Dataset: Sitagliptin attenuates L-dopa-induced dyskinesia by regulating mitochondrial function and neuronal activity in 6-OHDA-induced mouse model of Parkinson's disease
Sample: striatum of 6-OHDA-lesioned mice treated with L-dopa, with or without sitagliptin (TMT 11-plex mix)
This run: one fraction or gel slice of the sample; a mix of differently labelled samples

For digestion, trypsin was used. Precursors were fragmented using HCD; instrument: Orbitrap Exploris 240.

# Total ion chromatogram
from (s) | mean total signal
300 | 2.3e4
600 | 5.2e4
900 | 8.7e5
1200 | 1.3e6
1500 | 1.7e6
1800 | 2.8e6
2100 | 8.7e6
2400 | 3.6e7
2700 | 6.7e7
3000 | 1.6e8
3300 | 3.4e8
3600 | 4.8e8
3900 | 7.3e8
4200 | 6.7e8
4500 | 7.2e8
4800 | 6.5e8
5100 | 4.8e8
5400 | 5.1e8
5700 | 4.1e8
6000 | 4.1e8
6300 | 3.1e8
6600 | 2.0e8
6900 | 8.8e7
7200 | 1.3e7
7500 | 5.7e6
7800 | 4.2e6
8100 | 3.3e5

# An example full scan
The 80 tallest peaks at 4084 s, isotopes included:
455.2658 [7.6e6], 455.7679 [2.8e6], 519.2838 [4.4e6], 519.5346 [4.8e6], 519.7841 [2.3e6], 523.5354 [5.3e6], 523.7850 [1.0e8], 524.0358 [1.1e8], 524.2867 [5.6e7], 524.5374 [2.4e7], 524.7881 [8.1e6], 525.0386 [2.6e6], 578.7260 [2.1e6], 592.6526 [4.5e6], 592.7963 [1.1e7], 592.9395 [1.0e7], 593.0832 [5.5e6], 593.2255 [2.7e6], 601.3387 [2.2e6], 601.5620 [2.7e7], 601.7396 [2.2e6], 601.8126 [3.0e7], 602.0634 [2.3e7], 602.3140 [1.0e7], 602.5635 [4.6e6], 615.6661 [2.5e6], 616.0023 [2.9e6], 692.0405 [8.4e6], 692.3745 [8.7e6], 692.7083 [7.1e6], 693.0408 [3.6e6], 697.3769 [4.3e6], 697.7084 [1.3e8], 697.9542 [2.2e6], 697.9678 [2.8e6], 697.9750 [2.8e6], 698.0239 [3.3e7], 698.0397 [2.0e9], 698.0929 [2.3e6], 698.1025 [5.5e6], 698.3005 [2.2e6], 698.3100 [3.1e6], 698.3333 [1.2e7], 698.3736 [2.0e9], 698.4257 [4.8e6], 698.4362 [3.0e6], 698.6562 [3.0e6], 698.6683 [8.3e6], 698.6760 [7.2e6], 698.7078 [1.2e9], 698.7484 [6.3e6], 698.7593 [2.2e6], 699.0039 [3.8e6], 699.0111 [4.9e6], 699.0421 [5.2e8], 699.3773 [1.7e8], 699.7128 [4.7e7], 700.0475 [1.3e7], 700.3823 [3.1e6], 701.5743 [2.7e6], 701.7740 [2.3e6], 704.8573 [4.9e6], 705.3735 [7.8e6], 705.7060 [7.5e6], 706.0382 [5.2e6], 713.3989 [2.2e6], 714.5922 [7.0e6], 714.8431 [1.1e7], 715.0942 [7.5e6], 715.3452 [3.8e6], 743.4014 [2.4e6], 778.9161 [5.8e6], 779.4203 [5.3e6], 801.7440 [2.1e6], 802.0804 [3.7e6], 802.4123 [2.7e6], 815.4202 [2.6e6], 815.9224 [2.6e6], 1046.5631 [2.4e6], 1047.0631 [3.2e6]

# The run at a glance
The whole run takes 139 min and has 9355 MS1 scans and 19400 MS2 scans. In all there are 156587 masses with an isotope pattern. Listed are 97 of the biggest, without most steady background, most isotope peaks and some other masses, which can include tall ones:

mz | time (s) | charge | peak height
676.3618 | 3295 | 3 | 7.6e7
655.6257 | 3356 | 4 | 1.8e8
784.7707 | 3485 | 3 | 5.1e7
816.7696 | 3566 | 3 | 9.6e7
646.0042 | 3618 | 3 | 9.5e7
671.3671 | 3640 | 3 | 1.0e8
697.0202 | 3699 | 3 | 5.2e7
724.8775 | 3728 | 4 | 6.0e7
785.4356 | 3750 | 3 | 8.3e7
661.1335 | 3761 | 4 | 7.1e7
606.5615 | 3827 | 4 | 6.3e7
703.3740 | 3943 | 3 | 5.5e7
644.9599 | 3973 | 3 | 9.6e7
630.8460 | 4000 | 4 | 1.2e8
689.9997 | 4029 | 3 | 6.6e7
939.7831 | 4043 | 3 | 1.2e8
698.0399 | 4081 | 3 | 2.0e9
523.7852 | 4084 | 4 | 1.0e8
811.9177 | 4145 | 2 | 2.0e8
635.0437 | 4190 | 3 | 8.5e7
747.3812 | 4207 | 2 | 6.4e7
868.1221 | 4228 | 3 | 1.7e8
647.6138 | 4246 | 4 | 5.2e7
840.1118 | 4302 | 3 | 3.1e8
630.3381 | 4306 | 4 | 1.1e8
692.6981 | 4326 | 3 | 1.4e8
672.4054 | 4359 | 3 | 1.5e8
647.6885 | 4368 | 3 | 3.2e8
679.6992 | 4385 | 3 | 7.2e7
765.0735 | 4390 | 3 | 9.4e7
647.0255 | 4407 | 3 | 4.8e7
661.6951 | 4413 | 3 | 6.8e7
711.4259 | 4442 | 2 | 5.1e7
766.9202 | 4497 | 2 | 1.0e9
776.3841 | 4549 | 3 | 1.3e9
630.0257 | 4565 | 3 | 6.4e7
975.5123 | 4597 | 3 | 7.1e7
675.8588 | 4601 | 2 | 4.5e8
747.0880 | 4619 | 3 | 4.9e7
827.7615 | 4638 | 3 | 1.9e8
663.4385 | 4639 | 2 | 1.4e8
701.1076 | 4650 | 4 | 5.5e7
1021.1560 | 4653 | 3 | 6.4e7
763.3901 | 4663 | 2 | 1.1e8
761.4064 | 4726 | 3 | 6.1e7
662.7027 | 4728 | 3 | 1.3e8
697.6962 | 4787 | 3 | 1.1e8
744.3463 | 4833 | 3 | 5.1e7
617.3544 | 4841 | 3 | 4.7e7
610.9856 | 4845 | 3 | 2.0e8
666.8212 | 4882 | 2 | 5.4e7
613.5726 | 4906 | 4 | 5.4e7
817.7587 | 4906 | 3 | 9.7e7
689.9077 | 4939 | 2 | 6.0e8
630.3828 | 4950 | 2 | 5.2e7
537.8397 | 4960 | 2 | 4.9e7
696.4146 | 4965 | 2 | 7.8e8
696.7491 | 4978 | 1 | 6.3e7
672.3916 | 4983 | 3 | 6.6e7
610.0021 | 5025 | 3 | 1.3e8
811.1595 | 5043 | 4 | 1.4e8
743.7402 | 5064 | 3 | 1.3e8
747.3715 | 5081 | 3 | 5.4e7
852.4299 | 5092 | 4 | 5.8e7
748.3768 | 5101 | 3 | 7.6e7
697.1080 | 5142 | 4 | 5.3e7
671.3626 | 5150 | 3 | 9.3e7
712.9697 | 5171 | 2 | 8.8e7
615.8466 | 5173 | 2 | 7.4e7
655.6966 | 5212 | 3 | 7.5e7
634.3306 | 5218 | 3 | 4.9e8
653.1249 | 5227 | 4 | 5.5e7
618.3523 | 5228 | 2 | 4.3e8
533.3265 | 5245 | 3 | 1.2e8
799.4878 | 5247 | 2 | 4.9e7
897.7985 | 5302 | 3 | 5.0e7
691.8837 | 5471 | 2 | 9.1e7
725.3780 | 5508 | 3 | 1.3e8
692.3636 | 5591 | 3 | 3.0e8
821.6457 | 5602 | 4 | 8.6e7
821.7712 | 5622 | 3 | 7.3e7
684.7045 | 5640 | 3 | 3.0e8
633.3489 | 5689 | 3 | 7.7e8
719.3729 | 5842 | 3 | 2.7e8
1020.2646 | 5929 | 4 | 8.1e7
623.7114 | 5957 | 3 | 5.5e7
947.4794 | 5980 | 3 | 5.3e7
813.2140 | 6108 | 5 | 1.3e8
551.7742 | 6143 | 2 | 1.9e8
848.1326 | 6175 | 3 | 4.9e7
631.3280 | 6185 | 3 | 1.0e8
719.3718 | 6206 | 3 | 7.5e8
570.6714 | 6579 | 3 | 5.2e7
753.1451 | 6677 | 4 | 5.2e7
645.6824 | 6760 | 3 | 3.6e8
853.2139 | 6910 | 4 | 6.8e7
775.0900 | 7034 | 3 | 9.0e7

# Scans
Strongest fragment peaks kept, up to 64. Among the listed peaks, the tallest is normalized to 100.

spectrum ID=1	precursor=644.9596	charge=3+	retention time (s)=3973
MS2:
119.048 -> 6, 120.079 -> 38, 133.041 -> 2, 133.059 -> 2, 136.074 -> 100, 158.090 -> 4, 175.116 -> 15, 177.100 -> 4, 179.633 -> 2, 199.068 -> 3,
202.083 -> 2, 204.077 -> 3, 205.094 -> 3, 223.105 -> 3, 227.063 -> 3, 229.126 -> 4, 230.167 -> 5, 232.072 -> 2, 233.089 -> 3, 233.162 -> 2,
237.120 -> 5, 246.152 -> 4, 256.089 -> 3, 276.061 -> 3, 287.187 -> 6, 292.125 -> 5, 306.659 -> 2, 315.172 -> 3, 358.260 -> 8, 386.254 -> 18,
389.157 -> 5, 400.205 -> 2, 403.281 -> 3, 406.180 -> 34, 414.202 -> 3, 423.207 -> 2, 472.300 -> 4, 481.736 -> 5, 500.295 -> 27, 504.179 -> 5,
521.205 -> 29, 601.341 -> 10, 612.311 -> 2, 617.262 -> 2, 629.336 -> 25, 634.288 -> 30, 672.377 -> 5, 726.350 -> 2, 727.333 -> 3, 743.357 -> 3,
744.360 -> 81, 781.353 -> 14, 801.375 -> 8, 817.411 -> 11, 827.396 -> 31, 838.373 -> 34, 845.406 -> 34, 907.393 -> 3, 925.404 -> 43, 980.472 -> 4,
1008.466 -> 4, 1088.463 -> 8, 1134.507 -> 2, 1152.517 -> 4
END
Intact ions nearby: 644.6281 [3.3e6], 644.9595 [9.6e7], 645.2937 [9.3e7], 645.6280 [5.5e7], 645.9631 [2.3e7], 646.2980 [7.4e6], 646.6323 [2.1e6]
Fragment matches:
- immonium F, 120.079
- immonium C(cam), 133.041
- immonium Y, 136.074
- y1-NH3, 158.090
- y1, 175.116
- internal-GF-CO, 177.100
- internal-C[+57.0215]A-CO, 204.077
- internal-GF, 205.094
- y2-NH3, 229.126
- tag ion, 230.167
- internal-C[+57.0215]A, 232.072
- y2, 246.152
- internal-DC[+57.0215], 276.061
- b1, 287.187
- internal-SGF, 292.125
- a2, 358.260
- b2, 386.254
- y3-NH3, 389.157
- y3, 406.180
- a3, 472.300
- b3, 500.295
- y4-NH3, 504.179
- y4, 521.205
- a4, 601.341
- b4-NH3, 612.311
- y5-NH3, 617.262
- b4, 629.336
- y5, 634.288
- b5-H2O, 726.350
- b5-NH3, 727.333
- b5, 744.360
- y6, 781.353
- a6, 817.411
- b6-H2O, 827.396
- y7, 838.373
- b6, 845.406
- y8-H2O, 907.393
- y8, 925.404
- a7, 980.472
- b7, 1008.466
- y9, 1088.463
- b9-H2O, 1134.507
- b9, 1152.517
Putative peptide: [+229.1629]-GVNEDTYSGFLDC[+57.0215]AR (confidence 0.99)

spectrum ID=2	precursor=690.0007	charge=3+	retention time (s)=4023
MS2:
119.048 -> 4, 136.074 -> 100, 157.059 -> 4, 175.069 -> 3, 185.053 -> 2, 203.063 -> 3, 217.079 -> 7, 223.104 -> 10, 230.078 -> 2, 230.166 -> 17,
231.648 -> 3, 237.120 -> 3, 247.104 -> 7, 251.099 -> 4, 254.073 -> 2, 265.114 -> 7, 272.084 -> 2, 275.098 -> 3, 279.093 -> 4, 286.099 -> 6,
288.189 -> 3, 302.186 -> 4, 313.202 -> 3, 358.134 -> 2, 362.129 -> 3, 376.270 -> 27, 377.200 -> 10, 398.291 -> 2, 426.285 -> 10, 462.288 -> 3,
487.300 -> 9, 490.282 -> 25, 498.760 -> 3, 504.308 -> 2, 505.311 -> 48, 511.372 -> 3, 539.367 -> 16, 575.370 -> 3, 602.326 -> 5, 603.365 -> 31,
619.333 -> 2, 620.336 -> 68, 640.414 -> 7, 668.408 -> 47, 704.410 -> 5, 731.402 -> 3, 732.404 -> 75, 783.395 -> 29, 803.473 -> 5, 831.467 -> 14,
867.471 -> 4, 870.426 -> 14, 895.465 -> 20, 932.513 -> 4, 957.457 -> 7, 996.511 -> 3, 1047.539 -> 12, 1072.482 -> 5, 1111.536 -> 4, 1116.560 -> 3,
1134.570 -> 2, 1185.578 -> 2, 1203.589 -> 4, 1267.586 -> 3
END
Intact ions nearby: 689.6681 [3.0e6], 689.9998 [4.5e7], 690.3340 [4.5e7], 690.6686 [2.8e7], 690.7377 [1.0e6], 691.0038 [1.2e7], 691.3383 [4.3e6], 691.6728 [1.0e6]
Fragment matches:
- immonium Y, 136.074
- internal-SS-H2O, 157.059
- internal-SS, 175.069
- internal-DS-H2O, 185.053
- internal-DS, 203.063
- internal-TD, 217.079
- internal-SY-CO, 223.104
- tag ion, 230.166
- internal-YT-CO, 237.120
- internal-YT-H2O, 247.104
- internal-SY, 251.099
- internal-YT, 265.114
- internal-YD, 279.093
- y1, 376.270
- b1, 377.200
- b2-CH4SO, 426.285
- a2, 462.288
- y2-H2O, 487.300
- b2, 490.282
- y2, 505.311
- b3-CH4SO, 539.367
- a3, 575.370
- y3-H2O, 602.326
- b3, 603.365
- y3, 620.336
- b4-CH4SO, 668.408
- a4, 704.410
- b4, 732.404
- y4, 783.395
- b5-CH4SO, 831.467
- a5, 867.471
- y5, 870.426
- b5, 895.465
- b6-CH4SO, 932.513
- y6, 957.457
- b6, 996.511
- b7-CH4SO, 1047.539
- y7, 1072.482
- b7, 1111.536
- b8-CH4SO, 1134.570
- b9-H2O, 1267.586
Putative peptide: [+229.1629]-M[+15.9949]LLEYTDSSYDEK[+229.1629] (confidence 0.99)

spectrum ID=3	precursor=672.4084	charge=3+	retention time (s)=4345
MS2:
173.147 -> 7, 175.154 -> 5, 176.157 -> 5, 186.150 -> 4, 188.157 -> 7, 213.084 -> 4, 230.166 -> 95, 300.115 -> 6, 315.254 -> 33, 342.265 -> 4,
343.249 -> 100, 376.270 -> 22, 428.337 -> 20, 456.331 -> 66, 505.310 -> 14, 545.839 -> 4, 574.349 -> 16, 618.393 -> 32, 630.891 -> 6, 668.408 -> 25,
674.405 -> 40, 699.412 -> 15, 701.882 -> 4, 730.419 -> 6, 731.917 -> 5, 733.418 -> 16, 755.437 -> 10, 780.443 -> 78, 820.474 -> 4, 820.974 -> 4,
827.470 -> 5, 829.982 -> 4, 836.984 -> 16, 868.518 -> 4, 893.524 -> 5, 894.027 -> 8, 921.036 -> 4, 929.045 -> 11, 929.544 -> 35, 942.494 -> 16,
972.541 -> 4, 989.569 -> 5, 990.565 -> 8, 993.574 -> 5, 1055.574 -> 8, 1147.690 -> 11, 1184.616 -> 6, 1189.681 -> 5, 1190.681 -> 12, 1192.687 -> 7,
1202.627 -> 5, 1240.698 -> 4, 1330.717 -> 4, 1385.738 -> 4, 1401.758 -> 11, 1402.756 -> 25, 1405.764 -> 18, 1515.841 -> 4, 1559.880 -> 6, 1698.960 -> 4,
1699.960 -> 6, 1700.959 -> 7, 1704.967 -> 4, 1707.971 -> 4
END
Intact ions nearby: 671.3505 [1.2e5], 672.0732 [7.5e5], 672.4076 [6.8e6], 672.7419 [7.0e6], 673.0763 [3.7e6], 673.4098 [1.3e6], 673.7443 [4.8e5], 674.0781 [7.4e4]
Fragment matches:
- internal-PD, 213.084
- tag ion, 230.166
- internal-PDS, 300.115
- a1, 315.254
- b1, 343.249
- y1, 376.270
- a2, 428.337
- b2, 456.331
- y2, 505.310
- y5^2, 545.839
- y6^2, 574.349
- y3, 618.393
- y7^2, 630.891
- b4, 668.408
- y8^2, 674.405
- b9^2, 699.412
- y9^2, 731.917
- y4, 733.418
- b5, 755.437
- y10^2, 780.443
- b11^2, 820.474
- b11^2 M+1, 820.974
- internal-PDSIGK[+229.1629], 827.470
- y11^2, 836.984
- b6, 868.518
- y6, 1147.690
- y10, 1559.880
Putative peptide: [+229.1629]-LIPDSIGK[+229.1629]DIEK[+229.1629] (confidence 0.99)

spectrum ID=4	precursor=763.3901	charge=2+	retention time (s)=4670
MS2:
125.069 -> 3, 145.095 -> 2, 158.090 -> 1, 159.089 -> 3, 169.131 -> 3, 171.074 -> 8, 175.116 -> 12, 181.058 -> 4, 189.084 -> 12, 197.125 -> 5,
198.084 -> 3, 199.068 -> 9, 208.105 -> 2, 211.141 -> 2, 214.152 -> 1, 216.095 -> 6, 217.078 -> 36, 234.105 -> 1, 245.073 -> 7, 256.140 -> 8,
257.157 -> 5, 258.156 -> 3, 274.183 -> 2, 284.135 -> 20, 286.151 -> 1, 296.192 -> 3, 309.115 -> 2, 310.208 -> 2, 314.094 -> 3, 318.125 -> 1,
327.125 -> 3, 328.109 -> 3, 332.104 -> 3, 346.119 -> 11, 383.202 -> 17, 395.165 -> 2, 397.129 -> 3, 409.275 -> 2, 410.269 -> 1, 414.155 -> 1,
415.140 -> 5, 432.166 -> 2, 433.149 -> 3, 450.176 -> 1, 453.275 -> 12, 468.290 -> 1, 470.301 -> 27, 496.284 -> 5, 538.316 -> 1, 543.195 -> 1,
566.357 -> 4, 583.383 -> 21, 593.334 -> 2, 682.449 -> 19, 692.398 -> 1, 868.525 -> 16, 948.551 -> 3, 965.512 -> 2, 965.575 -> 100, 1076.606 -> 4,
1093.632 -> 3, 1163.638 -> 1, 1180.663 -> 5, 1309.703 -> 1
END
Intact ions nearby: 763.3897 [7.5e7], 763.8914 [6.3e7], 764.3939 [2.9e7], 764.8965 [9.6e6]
Fragment matches:
- y1-NH3, 158.090
- immonium W, 159.089
- internal-PV-CO, 169.131
- y1, 175.116
- a2, 189.084
- internal-PV, 197.125
- internal-SQ-H2O, 198.084
- b2-H2O, 199.068
- internal-LP, 211.141
- internal-SQ, 216.095
- b2, 217.078
- internal-DE, 245.073
- internal-PW-CO, 256.140
- y2-NH3, 257.157
- internal-WV-CO, 258.156
- y2, 274.183
- internal-PW, 284.135
- internal-WV, 286.151
- internal-PVV, 296.192
- internal-VLP, 310.208
- internal-DES-H2O, 314.094
- a3, 318.125
- b3-H2O, 328.109
- internal-DES, 332.104
- b3, 346.119
- internal-PWV, 383.202
- internal-VLPV, 409.275
- b4-H2O, 415.140
- b4, 433.149
- y4-NH3, 453.275
- y4, 470.301
- internal-PWVL, 496.284
- b5-H2O, 543.195
- y5-NH3, 566.357
- y5, 583.383
- internal-PWVLP, 593.334
- y6, 682.449
- internal-PWVLPV, 692.398
- y7, 868.525
- y8-NH3, 948.551
- y8, 965.575
- y9-NH3, 1076.606
- y9, 1093.632
- y10-NH3, 1163.638
- y10, 1180.663
- y11, 1309.703
Putative peptide: TDESQPWVLPVVR (confidence 0.99)

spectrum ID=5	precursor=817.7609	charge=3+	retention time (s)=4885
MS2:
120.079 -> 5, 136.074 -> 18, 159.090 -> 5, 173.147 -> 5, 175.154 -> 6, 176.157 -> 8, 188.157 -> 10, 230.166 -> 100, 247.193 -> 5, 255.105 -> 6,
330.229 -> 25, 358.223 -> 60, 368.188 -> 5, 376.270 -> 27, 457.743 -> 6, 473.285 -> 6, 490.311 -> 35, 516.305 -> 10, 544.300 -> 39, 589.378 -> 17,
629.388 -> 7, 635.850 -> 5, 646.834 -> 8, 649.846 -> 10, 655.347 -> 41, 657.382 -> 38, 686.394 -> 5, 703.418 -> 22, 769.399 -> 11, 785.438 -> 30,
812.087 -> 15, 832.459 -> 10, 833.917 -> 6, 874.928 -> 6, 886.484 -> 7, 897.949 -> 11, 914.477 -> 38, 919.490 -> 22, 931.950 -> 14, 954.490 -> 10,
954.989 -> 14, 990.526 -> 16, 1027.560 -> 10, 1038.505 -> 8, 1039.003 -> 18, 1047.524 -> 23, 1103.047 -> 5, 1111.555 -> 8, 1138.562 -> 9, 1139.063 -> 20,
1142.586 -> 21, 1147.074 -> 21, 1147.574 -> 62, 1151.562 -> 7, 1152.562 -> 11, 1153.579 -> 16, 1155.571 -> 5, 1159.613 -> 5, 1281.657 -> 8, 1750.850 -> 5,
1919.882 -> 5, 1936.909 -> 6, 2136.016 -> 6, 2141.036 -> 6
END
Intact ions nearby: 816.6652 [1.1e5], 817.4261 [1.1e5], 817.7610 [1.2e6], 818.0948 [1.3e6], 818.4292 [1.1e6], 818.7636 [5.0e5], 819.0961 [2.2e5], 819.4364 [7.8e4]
Fragment matches:
- immonium Y, 136.074
- immonium W, 159.090
- tag ion, 230.166
- a1, 330.229
- b1, 358.223
- y1, 376.270
- y2-NH3, 473.285
- y2, 490.311
- a2, 516.305
- b2, 544.300
- y3, 589.378
- a3, 629.388
- y9-NH3^2, 646.834
- b8^2, 649.846
- y9^2, 655.347
- b3, 657.382
- y4-NH3, 686.394
- y4, 703.418
- y11^2, 769.399
- b4, 785.438
- precursor-NH3^3, 812.087
- y5, 832.459
- y12^2, 833.917
- b12^2, 874.928
- a5, 886.484
- y13^2, 897.949
- b5, 914.477
- y6, 919.490
- b13^2, 931.950
- y14^2, 954.490
- y14^2 M+1, 954.989
- y7, 990.526
- b6, 1027.560
- b15^2, 1038.505
- b15^2 M+1, 1039.003
- y15^2, 1047.524
- b7, 1142.586
- y8, 1153.579
- b8-NH3, 1281.657
Putative peptide: [+229.1629]-QWLQEIDRYASENVNK[+229.1629] (confidence 0.99)

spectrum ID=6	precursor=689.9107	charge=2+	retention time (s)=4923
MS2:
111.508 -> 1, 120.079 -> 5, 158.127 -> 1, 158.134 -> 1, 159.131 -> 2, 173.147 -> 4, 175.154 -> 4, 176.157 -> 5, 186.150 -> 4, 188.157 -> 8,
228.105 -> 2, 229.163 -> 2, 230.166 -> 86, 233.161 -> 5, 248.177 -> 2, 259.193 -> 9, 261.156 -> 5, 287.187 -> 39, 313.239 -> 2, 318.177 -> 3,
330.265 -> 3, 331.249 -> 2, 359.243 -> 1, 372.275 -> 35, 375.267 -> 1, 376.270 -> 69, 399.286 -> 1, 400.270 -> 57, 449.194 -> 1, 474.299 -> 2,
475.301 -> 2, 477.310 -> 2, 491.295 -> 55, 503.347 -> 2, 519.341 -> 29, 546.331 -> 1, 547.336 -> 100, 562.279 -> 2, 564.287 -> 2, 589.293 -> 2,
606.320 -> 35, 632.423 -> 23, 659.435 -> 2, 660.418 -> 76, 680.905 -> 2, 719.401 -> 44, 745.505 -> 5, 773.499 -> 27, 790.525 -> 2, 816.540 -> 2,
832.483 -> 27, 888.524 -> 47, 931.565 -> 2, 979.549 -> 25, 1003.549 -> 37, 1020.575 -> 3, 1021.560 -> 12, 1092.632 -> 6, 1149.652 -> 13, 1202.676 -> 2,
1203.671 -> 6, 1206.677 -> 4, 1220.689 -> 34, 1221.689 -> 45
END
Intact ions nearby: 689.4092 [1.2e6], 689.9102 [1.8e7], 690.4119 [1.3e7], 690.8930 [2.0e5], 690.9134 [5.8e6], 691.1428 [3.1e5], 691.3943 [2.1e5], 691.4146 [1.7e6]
Fragment matches:
- immonium F, 120.079
- tag ion, 230.166
- internal-LF-CO, 233.161
- a1, 259.193
- internal-LF, 261.156
- b1, 287.187
- y1-NH3, 359.243
- a2, 372.275
- y1, 376.270
- b2, 400.270
- y2, 491.295
- a3, 519.341
- b3, 547.336
- y3-NH3, 589.293
- y3, 606.320
- a4, 632.423
- b4, 660.418
- precursor-H2O^2, 680.905
- y4, 719.401
- a5, 745.505
- b5, 773.499
- y5, 832.483
- b6, 888.524
- y6, 979.549
- b7, 1003.549
- y7, 1092.632
Putative peptide: [+229.1629]-GLFIIDDK[+229.1629] (confidence 0.99)

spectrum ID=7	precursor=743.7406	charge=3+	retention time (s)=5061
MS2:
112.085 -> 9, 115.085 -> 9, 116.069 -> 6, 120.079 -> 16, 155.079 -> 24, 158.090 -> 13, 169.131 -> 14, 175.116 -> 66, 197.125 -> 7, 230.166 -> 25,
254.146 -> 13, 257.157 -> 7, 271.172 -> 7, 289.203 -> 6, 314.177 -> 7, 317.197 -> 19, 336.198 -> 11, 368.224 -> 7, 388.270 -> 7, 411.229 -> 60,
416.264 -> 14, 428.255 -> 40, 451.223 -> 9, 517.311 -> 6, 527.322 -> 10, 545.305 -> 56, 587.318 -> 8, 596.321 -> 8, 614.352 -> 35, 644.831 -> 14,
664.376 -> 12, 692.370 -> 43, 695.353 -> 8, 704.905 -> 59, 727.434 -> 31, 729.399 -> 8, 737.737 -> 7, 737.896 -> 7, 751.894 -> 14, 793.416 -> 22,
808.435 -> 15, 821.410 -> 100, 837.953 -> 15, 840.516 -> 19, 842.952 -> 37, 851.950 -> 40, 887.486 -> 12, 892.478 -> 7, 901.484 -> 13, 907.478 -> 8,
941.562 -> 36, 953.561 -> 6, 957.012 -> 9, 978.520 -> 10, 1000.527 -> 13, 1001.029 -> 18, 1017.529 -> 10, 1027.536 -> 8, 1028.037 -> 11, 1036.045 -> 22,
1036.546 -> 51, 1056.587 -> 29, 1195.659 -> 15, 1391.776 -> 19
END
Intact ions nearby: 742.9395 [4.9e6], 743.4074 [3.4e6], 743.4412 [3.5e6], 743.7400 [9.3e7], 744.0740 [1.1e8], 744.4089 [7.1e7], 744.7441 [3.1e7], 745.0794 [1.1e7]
Fragment matches:
- immonium R-NH3, 112.085
- immonium F, 120.079
- internal-PG, 155.079
- y1-NH3, 158.090
- internal-PV-CO, 169.131
- y1, 175.116
- internal-PV, 197.125
- tag ion, 230.166
- internal-VPG, 254.146
- y2-NH3, 257.157
- a1, 289.203
- y3-NH3, 314.177
- b1, 317.197
- a2, 388.270
- y4-NH3, 411.229
- b2, 416.264
- y4, 428.255
- a3, 517.311
- y5, 527.322
- b3, 545.305
- b8^2, 587.318
- y6, 614.352
- b9^2, 644.831
- a4, 664.376
- b4, 692.370
- b10^2, 695.353
- y13^2, 704.905
- y7, 727.434
- precursor-H2O^3, 737.737
- b11^2, 751.894
- a5, 793.416
- b12^2, 808.435
- b5, 821.410
- y8, 840.516
- b13-H2O^2, 842.952
- b13^2, 851.950
- b14-H2O^2, 892.478
- b14^2, 901.484
- y16^2, 907.478
- y9, 941.562
- y17^2, 957.012
- b16^2, 978.520
- b7, 1017.529
- y10, 1056.587
- y11-NH3, 1195.659
- y13-NH3, 1391.776
Putative peptide: [+229.1629]-SVEFEPVRDTLLSVPGVR (confidence 0.99)

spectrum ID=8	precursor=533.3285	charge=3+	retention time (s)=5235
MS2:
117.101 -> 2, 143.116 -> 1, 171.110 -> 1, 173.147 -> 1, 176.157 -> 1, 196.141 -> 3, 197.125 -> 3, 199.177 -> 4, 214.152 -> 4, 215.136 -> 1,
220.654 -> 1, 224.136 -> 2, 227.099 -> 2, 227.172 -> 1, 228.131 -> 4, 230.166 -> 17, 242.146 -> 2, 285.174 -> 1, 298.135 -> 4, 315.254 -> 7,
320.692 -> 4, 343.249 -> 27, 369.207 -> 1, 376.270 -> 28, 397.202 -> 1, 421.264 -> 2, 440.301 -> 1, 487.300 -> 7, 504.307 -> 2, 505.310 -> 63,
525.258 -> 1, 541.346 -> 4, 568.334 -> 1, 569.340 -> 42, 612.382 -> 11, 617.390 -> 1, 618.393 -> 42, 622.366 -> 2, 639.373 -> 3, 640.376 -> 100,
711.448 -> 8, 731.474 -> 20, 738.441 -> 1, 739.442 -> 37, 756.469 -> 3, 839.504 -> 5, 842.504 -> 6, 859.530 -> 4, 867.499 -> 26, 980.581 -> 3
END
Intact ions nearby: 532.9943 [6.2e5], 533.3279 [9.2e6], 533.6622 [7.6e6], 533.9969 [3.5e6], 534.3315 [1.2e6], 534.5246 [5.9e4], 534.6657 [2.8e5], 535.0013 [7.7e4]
Fragment matches:
- internal-AV-CO, 143.116
- internal-AV, 171.110
- internal-LI-CO, 199.177
- internal-QL-CO, 214.152
- internal-PE, 227.099
- internal-LI, 227.172
- internal-VQ, 228.131
- tag ion, 230.166
- internal-QL, 242.146
- internal-PEA, 298.135
- a1, 315.254
- b1, 343.249
- y1, 376.270
- internal-PEAV, 397.202
- y5-H2O^2, 421.264
- b2, 440.301
- y2-H2O, 487.300
- y2, 505.310
- internal-PEAVQ, 525.258
- a3, 541.346
- b3, 569.340
- a4, 612.382
- y3, 618.393
- b4-H2O, 622.366
- b4, 640.376
- a5, 711.448
- y4, 731.474
- b5, 739.442
- a6, 839.504
- y5-NH3, 842.504
- y5, 859.530
- b6, 867.499
- b7, 980.581
Putative peptide: [+229.1629]-LPEAVQLIEK[+229.1629] (confidence 0.99)

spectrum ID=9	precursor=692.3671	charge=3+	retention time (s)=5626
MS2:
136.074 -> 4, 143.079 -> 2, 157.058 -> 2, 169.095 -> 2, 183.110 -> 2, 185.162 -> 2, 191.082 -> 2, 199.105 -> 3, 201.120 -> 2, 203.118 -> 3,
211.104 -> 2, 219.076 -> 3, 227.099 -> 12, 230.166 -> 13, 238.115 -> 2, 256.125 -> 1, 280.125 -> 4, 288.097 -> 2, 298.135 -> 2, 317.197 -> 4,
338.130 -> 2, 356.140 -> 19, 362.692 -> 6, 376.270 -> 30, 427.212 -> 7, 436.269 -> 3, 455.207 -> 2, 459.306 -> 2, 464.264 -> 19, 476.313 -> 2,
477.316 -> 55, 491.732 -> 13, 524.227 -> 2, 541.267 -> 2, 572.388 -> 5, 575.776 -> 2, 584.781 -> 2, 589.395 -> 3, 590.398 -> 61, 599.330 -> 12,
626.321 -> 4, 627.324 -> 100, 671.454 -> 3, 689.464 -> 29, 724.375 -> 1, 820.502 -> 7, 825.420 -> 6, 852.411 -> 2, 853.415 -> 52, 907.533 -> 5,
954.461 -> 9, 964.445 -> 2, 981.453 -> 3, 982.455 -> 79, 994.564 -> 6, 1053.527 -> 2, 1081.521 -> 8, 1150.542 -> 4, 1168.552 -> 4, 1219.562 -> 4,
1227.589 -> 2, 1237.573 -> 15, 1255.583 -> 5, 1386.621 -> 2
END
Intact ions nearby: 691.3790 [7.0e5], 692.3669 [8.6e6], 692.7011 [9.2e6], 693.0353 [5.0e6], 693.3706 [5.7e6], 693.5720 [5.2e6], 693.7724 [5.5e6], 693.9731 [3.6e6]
Fragment matches:
- immonium Y, 136.074
- internal-SM-CO, 191.082
- internal-PE-CO, 199.105
- internal-SM, 219.076
- internal-PE, 227.099
- tag ion, 230.166
- b1, 317.197
- internal-PEE-H2O, 338.130
- internal-PEE, 356.140
- y1, 376.270
- a2, 436.269
- internal-PEEV, 455.207
- y2-H2O, 459.306
- b2, 464.264
- y2, 477.316
- y3-H2O, 572.388
- y3, 590.398
- a3, 599.330
- b3, 627.324
- y4-H2O, 671.454
- y4, 689.464
- b4, 724.375
- y5, 820.502
- a5, 825.420
- b5, 853.415
- y6, 907.533
- a6, 954.461
- b6-H2O, 964.445
- b6, 982.455
- y7, 994.564
- a7, 1053.527
- b7, 1081.521
- b8-H2O, 1150.542
- b8, 1168.552
- a9, 1227.589
- b9-H2O, 1237.573
- b9, 1255.583
- b10, 1386.621
Putative peptide: [+229.1629]-SFYPEEVSSMVLTK[+229.1629] (confidence 0.99)

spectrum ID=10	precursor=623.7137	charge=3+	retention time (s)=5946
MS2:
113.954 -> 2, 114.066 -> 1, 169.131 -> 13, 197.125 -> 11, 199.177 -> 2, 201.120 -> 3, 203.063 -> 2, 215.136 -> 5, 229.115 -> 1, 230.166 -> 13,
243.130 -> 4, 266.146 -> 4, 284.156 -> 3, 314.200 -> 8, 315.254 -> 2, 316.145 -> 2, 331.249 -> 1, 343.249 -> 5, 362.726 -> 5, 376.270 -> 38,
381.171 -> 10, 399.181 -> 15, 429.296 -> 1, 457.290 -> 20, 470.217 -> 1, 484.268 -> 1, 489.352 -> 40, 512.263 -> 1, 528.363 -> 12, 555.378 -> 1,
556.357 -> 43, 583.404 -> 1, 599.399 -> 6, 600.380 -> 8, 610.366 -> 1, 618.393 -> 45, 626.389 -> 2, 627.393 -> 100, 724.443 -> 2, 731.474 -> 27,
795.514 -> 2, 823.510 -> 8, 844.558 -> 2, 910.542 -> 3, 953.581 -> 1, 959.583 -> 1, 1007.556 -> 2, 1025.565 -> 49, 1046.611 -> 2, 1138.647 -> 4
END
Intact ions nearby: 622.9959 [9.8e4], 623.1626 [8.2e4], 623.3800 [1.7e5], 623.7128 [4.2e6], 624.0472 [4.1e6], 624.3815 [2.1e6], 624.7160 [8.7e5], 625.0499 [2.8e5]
Fragment matches:
- internal-PV-CO, 169.131
- internal-PV, 197.125
- internal-DI-CO, 201.120
- internal-SD, 203.063
- internal-IE-CO, 215.136
- internal-DI, 229.115
- tag ion, 230.166
- internal-IE, 243.130
- internal-PVS-H2O, 266.146
- internal-PVS, 284.156
- a1, 315.254
- internal-SDI, 316.145
- b1, 343.249
- y1, 376.270
- internal-PVSD, 399.181
- a2, 429.296
- b2, 457.290
- y2, 489.352
- internal-PVSDI, 512.263
- a3, 528.363
- b3, 556.357
- a4, 599.399
- y3-H2O, 600.380
- b4-NH3, 610.366
- y3, 618.393
- b4, 627.393
- b5, 724.443
- y4, 731.474
- a6, 795.514
- b6, 823.510
- y5, 844.558
- b7, 910.542
- y6, 959.583
- b8-H2O, 1007.556
- b8, 1025.565
- y7, 1046.611
- b9, 1138.647
Putative peptide: [+229.1629]-LNVAPVSDIIEIK[+229.1629] (confidence 0.99)

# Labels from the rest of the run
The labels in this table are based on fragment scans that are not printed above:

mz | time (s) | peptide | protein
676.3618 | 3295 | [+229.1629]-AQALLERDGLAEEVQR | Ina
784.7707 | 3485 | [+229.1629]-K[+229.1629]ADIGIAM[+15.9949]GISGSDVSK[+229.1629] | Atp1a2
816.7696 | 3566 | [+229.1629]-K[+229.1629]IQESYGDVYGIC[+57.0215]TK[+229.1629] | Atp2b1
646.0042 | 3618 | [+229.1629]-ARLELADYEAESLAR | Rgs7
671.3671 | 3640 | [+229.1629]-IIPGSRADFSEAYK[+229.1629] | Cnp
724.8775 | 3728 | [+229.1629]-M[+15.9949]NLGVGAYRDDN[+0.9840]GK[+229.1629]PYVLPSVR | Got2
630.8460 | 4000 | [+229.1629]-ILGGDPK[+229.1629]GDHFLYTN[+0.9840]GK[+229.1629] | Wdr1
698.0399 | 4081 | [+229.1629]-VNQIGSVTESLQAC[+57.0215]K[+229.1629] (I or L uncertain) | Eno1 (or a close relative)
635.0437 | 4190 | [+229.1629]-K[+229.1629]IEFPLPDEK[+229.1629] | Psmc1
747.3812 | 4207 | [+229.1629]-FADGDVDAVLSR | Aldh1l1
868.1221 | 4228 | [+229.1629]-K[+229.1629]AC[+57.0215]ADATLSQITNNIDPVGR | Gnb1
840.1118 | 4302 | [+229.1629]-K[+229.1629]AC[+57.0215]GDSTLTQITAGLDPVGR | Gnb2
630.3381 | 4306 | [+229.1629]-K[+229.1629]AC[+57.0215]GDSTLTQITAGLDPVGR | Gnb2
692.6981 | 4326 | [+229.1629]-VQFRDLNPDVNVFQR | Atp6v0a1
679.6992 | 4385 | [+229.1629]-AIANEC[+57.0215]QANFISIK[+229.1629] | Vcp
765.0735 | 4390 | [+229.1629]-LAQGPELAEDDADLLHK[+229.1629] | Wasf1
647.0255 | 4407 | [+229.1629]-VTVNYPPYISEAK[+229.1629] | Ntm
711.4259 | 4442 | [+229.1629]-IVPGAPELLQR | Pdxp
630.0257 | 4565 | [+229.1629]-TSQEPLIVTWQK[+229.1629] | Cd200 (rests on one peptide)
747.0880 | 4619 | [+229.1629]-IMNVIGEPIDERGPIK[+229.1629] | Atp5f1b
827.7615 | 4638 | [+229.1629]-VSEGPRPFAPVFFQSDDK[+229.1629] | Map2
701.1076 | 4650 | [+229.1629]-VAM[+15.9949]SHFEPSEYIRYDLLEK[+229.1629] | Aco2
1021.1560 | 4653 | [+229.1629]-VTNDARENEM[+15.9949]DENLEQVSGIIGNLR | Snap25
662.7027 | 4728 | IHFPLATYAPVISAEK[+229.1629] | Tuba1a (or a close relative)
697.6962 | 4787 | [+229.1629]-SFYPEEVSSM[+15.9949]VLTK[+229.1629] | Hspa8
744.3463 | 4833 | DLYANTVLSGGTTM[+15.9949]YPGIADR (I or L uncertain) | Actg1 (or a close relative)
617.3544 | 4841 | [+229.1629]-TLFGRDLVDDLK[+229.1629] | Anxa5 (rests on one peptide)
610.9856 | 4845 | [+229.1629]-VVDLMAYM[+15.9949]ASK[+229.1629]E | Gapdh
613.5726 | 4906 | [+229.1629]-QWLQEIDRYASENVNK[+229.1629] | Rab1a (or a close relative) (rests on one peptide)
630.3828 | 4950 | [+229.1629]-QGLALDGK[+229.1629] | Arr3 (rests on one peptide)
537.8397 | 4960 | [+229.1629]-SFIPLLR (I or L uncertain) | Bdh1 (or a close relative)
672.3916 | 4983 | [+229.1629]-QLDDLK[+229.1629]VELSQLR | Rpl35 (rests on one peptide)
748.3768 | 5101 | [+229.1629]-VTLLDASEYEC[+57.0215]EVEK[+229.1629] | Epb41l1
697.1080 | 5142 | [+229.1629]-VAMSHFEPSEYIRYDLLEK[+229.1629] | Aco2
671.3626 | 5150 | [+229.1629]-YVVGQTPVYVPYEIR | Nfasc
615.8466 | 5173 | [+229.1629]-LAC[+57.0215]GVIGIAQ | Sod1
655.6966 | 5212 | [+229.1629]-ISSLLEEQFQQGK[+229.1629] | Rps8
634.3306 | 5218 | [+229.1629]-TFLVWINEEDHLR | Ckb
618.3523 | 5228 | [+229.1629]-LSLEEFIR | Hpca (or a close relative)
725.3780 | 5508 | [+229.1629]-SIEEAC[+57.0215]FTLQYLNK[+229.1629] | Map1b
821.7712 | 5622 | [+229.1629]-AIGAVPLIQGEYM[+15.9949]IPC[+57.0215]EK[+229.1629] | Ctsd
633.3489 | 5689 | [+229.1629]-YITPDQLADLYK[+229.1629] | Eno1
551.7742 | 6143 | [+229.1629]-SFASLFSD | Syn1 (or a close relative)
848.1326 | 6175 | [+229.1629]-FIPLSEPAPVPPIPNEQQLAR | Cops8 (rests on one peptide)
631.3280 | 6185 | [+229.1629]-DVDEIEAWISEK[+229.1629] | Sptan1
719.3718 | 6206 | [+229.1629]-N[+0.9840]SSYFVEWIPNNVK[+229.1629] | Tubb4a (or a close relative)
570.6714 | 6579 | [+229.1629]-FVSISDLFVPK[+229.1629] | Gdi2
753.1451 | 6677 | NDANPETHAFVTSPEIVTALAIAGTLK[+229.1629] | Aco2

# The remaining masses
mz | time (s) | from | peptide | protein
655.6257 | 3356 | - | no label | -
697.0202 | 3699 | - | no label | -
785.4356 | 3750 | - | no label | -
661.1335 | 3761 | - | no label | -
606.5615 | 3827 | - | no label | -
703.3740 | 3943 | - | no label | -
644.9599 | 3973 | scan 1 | [+229.1629]-GVNEDTYSGFLDC[+57.0215]AR | Slc25a22
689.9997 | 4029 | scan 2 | [+229.1629]-M[+15.9949]LLEYTDSSYDEK[+229.1629] | Gstm1
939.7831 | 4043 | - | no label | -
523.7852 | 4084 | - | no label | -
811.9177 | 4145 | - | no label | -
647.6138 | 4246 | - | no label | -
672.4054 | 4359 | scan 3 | [+229.1629]-LIPDSIGK[+229.1629]DIEK[+229.1629] | Rps3a
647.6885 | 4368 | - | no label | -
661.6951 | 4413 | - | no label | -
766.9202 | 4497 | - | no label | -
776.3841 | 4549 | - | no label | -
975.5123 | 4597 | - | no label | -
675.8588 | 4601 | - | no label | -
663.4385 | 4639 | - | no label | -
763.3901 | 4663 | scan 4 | TDESQPWVLPVVR | Got1
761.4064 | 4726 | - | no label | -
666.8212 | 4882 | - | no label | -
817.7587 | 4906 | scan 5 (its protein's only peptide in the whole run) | [+229.1629]-QWLQEIDRYASENVNK[+229.1629] | Rab1a (or a close relative) (rests on one peptide)
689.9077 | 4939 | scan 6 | [+229.1629]-GLFIIDDK[+229.1629] | Prdx1 (or a close relative)
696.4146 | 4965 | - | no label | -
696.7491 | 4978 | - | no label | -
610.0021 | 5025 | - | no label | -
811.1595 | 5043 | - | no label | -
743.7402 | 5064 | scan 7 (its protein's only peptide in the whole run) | [+229.1629]-SVEFEPVRDTLLSVPGVR | Slc30a3 (rests on one peptide)
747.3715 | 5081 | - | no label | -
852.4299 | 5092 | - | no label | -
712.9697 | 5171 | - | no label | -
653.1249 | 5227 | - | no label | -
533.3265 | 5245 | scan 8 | [+229.1629]-LPEAVQLIEK[+229.1629] | Napg
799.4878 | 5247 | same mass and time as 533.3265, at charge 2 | [+229.1629]-LPEAVQLIEK[+229.1629] | Napg
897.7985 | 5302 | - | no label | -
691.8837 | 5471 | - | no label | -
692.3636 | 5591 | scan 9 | [+229.1629]-SFYPEEVSSMVLTK[+229.1629] | Hspa8
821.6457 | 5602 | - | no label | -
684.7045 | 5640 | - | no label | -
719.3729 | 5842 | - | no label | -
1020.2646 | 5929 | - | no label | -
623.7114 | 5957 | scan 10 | [+229.1629]-LNVAPVSDIIEIK[+229.1629] | Etfa
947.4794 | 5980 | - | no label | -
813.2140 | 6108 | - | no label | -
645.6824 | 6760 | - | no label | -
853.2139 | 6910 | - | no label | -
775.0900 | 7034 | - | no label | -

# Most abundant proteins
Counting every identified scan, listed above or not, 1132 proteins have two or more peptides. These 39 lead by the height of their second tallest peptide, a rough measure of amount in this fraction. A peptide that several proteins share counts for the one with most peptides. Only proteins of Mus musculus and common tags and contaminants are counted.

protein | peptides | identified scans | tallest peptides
Alpha-enolase (Eno1, P17182) | 12 | 38 | 2.0e9 7.7e8 2.9e6
Aconitate hydratase, mitochondrial (Aco2, Q99KI0) | 12 | 34 | 5.5e7 5.2e7 4.9e6
ATP synthase F(1) complex catalytic subunit beta, mitochondrial (Atp5f1b, P56480) | 16 | 35 | 5.2e7 4.9e7 8.1e6
Small ribosomal subunit protein eS1 (Rps3a, P97351) | 4 | 10 | 1.5e8 4.0e7 6.1e6
Microtubule-associated protein 1B (Map1b, P14873) | 15 | 20 | 1.3e8 3.9e7 1.1e7
Creatine kinase B-type (Ckb, Q04447) | 17 | 80 | 4.9e8 3.6e7 1.7e7
Actin, cytoplasmic 2 (Actg1, P63260) (or a close relative) | 14 | 34 | 5.1e7 3.0e7 1.5e7
Plasma membrane calcium-transporting ATPase 2 (Atp2b2, Q9R0K7) | 7 | 17 | 4.6e7 2.9e7 6.3e6
Tubulin alpha-1A chain (Tuba1a, P68369) (or a close relative) | 21 | 47 | 1.3e8 2.8e7 1.0e7
Septin-5 (Septin5, Q9Z2Q6) | 7 | 13 | 2.6e7 2.6e7 1.7e7
Spectrin alpha chain, non-erythrocytic 1 (Sptan1, P16546) | 33 | 52 | 1.0e8 2.4e7 7.5e6
Guanine nucleotide-binding protein G(I)/G(S)/G(T) subunit beta-1 (Gnb1, P62874) | 6 | 44 | 1.7e8 2.4e7 1.7e7
14-3-3 protein epsilon (Ywhae, P62259) | 6 | 22 | 4.6e7 2.4e7 4.3e5
Spectrin beta chain, non-erythrocytic 1 (Sptbn1, Q62261) | 27 | 49 | 3.0e7 2.3e7 2.0e7
Gamma-enolase (Eno2, P17183) | 14 | 32 | 8.9e7 2.2e7 4.0e6
Aspartate aminotransferase, cytoplasmic (Got1, P05201) | 8 | 24 | 1.1e8 2.2e7 4.0e6
Ankyrin-2 (Ank2, Q8C8R3) | 8 | 12 | 3.2e7 2.2e7 1.5e7
V-type proton ATPase 116 kDa subunit a 1 (Atp6v0a1, Q9Z1G4) | 6 | 9 | 1.4e8 2.2e7 1.2e7
Clathrin heavy chain 1 (Cltc, Q68FD5) | 20 | 35 | 3.5e7 2.1e7 1.5e7
Tubulin beta-2A chain (Tubb2a, Q7TMM9) | 6 | 16 | 2.3e7 2.1e7 7.5e6
Rab GDP dissociation inhibitor beta (Gdi2, Q61598) | 8 | 14 | 5.2e7 2.1e7 4.2e6
Glutamate dehydrogenase 1, mitochondrial (Glud1, P26443) | 5 | 11 | 1.0e8 2.1e7 8.3e5
Hexokinase-1 (Hk1, P17710) | 7 | 17 | 2.1e7 2.0e7 3.3e6
Creatine kinase U-type, mitochondrial (Ckmt1, P30275) | 5 | 15 | 3.4e7 2.0e7 6.3e6
Peroxiredoxin-1 (Prdx1, P35700) | 6 | 13 | 6.0e8 2.0e7 2.0e6
Calcineurin subunit B type 1 (Ppp3r1, Q63810) | 7 | 31 | 2.1e7 1.9e7 2.8e6
Glycerol-3-phosphate dehydrogenase 1-like protein (Gpd1l, Q3ULJ0) | 6 | 10 | 4.6e7 1.9e7 2.6e6
Calbindin (Calb1, P12658) | 4 | 24 | 4.5e7 1.8e7 5.3e5
Dihydropyrimidinase-related protein 1 (Crmp1, P97427) | 9 | 20 | 3.4e7 1.8e7 1.2e6
Pyruvate kinase PKM (Pkm, P52480) | 17 | 52 | 8.6e7 1.7e7 1.1e7
60 kDa heat shock protein, mitochondrial (Hspd1, P63038) | 11 | 28 | 2.4e8 1.7e7 3.9e6
14-3-3 protein zeta/delta (Ywhaz, P63101) | 13 | 26 | 2.5e7 1.7e7 1.1e7
Small ribosomal subunit protein eS8 (Rps8, P62242) | 2 | 5 | 7.5e7 1.7e7
Aspartate aminotransferase, mitochondrial (Got2, P05202) | 10 | 17 | 6.0e7 1.6e7 2.3e6
Cytoplasmic dynein 1 heavy chain 1 (Dync1h1, Q9JHU4) | 32 | 49 | 3.2e7 1.4e7 1.4e7
Syntaxin-binding protein 1 (Stxbp1, O08599) | 17 | 45 | 3.4e7 1.4e7 2.7e6
Synaptosomal-associated protein 25 (Snap25, P60879) | 7 | 26 | 6.4e7 1.4e7 4.6e6
GTPase HRas (Hras, Q61411) | 4 | 7 | 1.7e7 1.3e7 3.0e5
Actin-binding protein WASF1 (Wasf1, Q8R5H6) | 2 | 5 | 9.4e7 1.3e7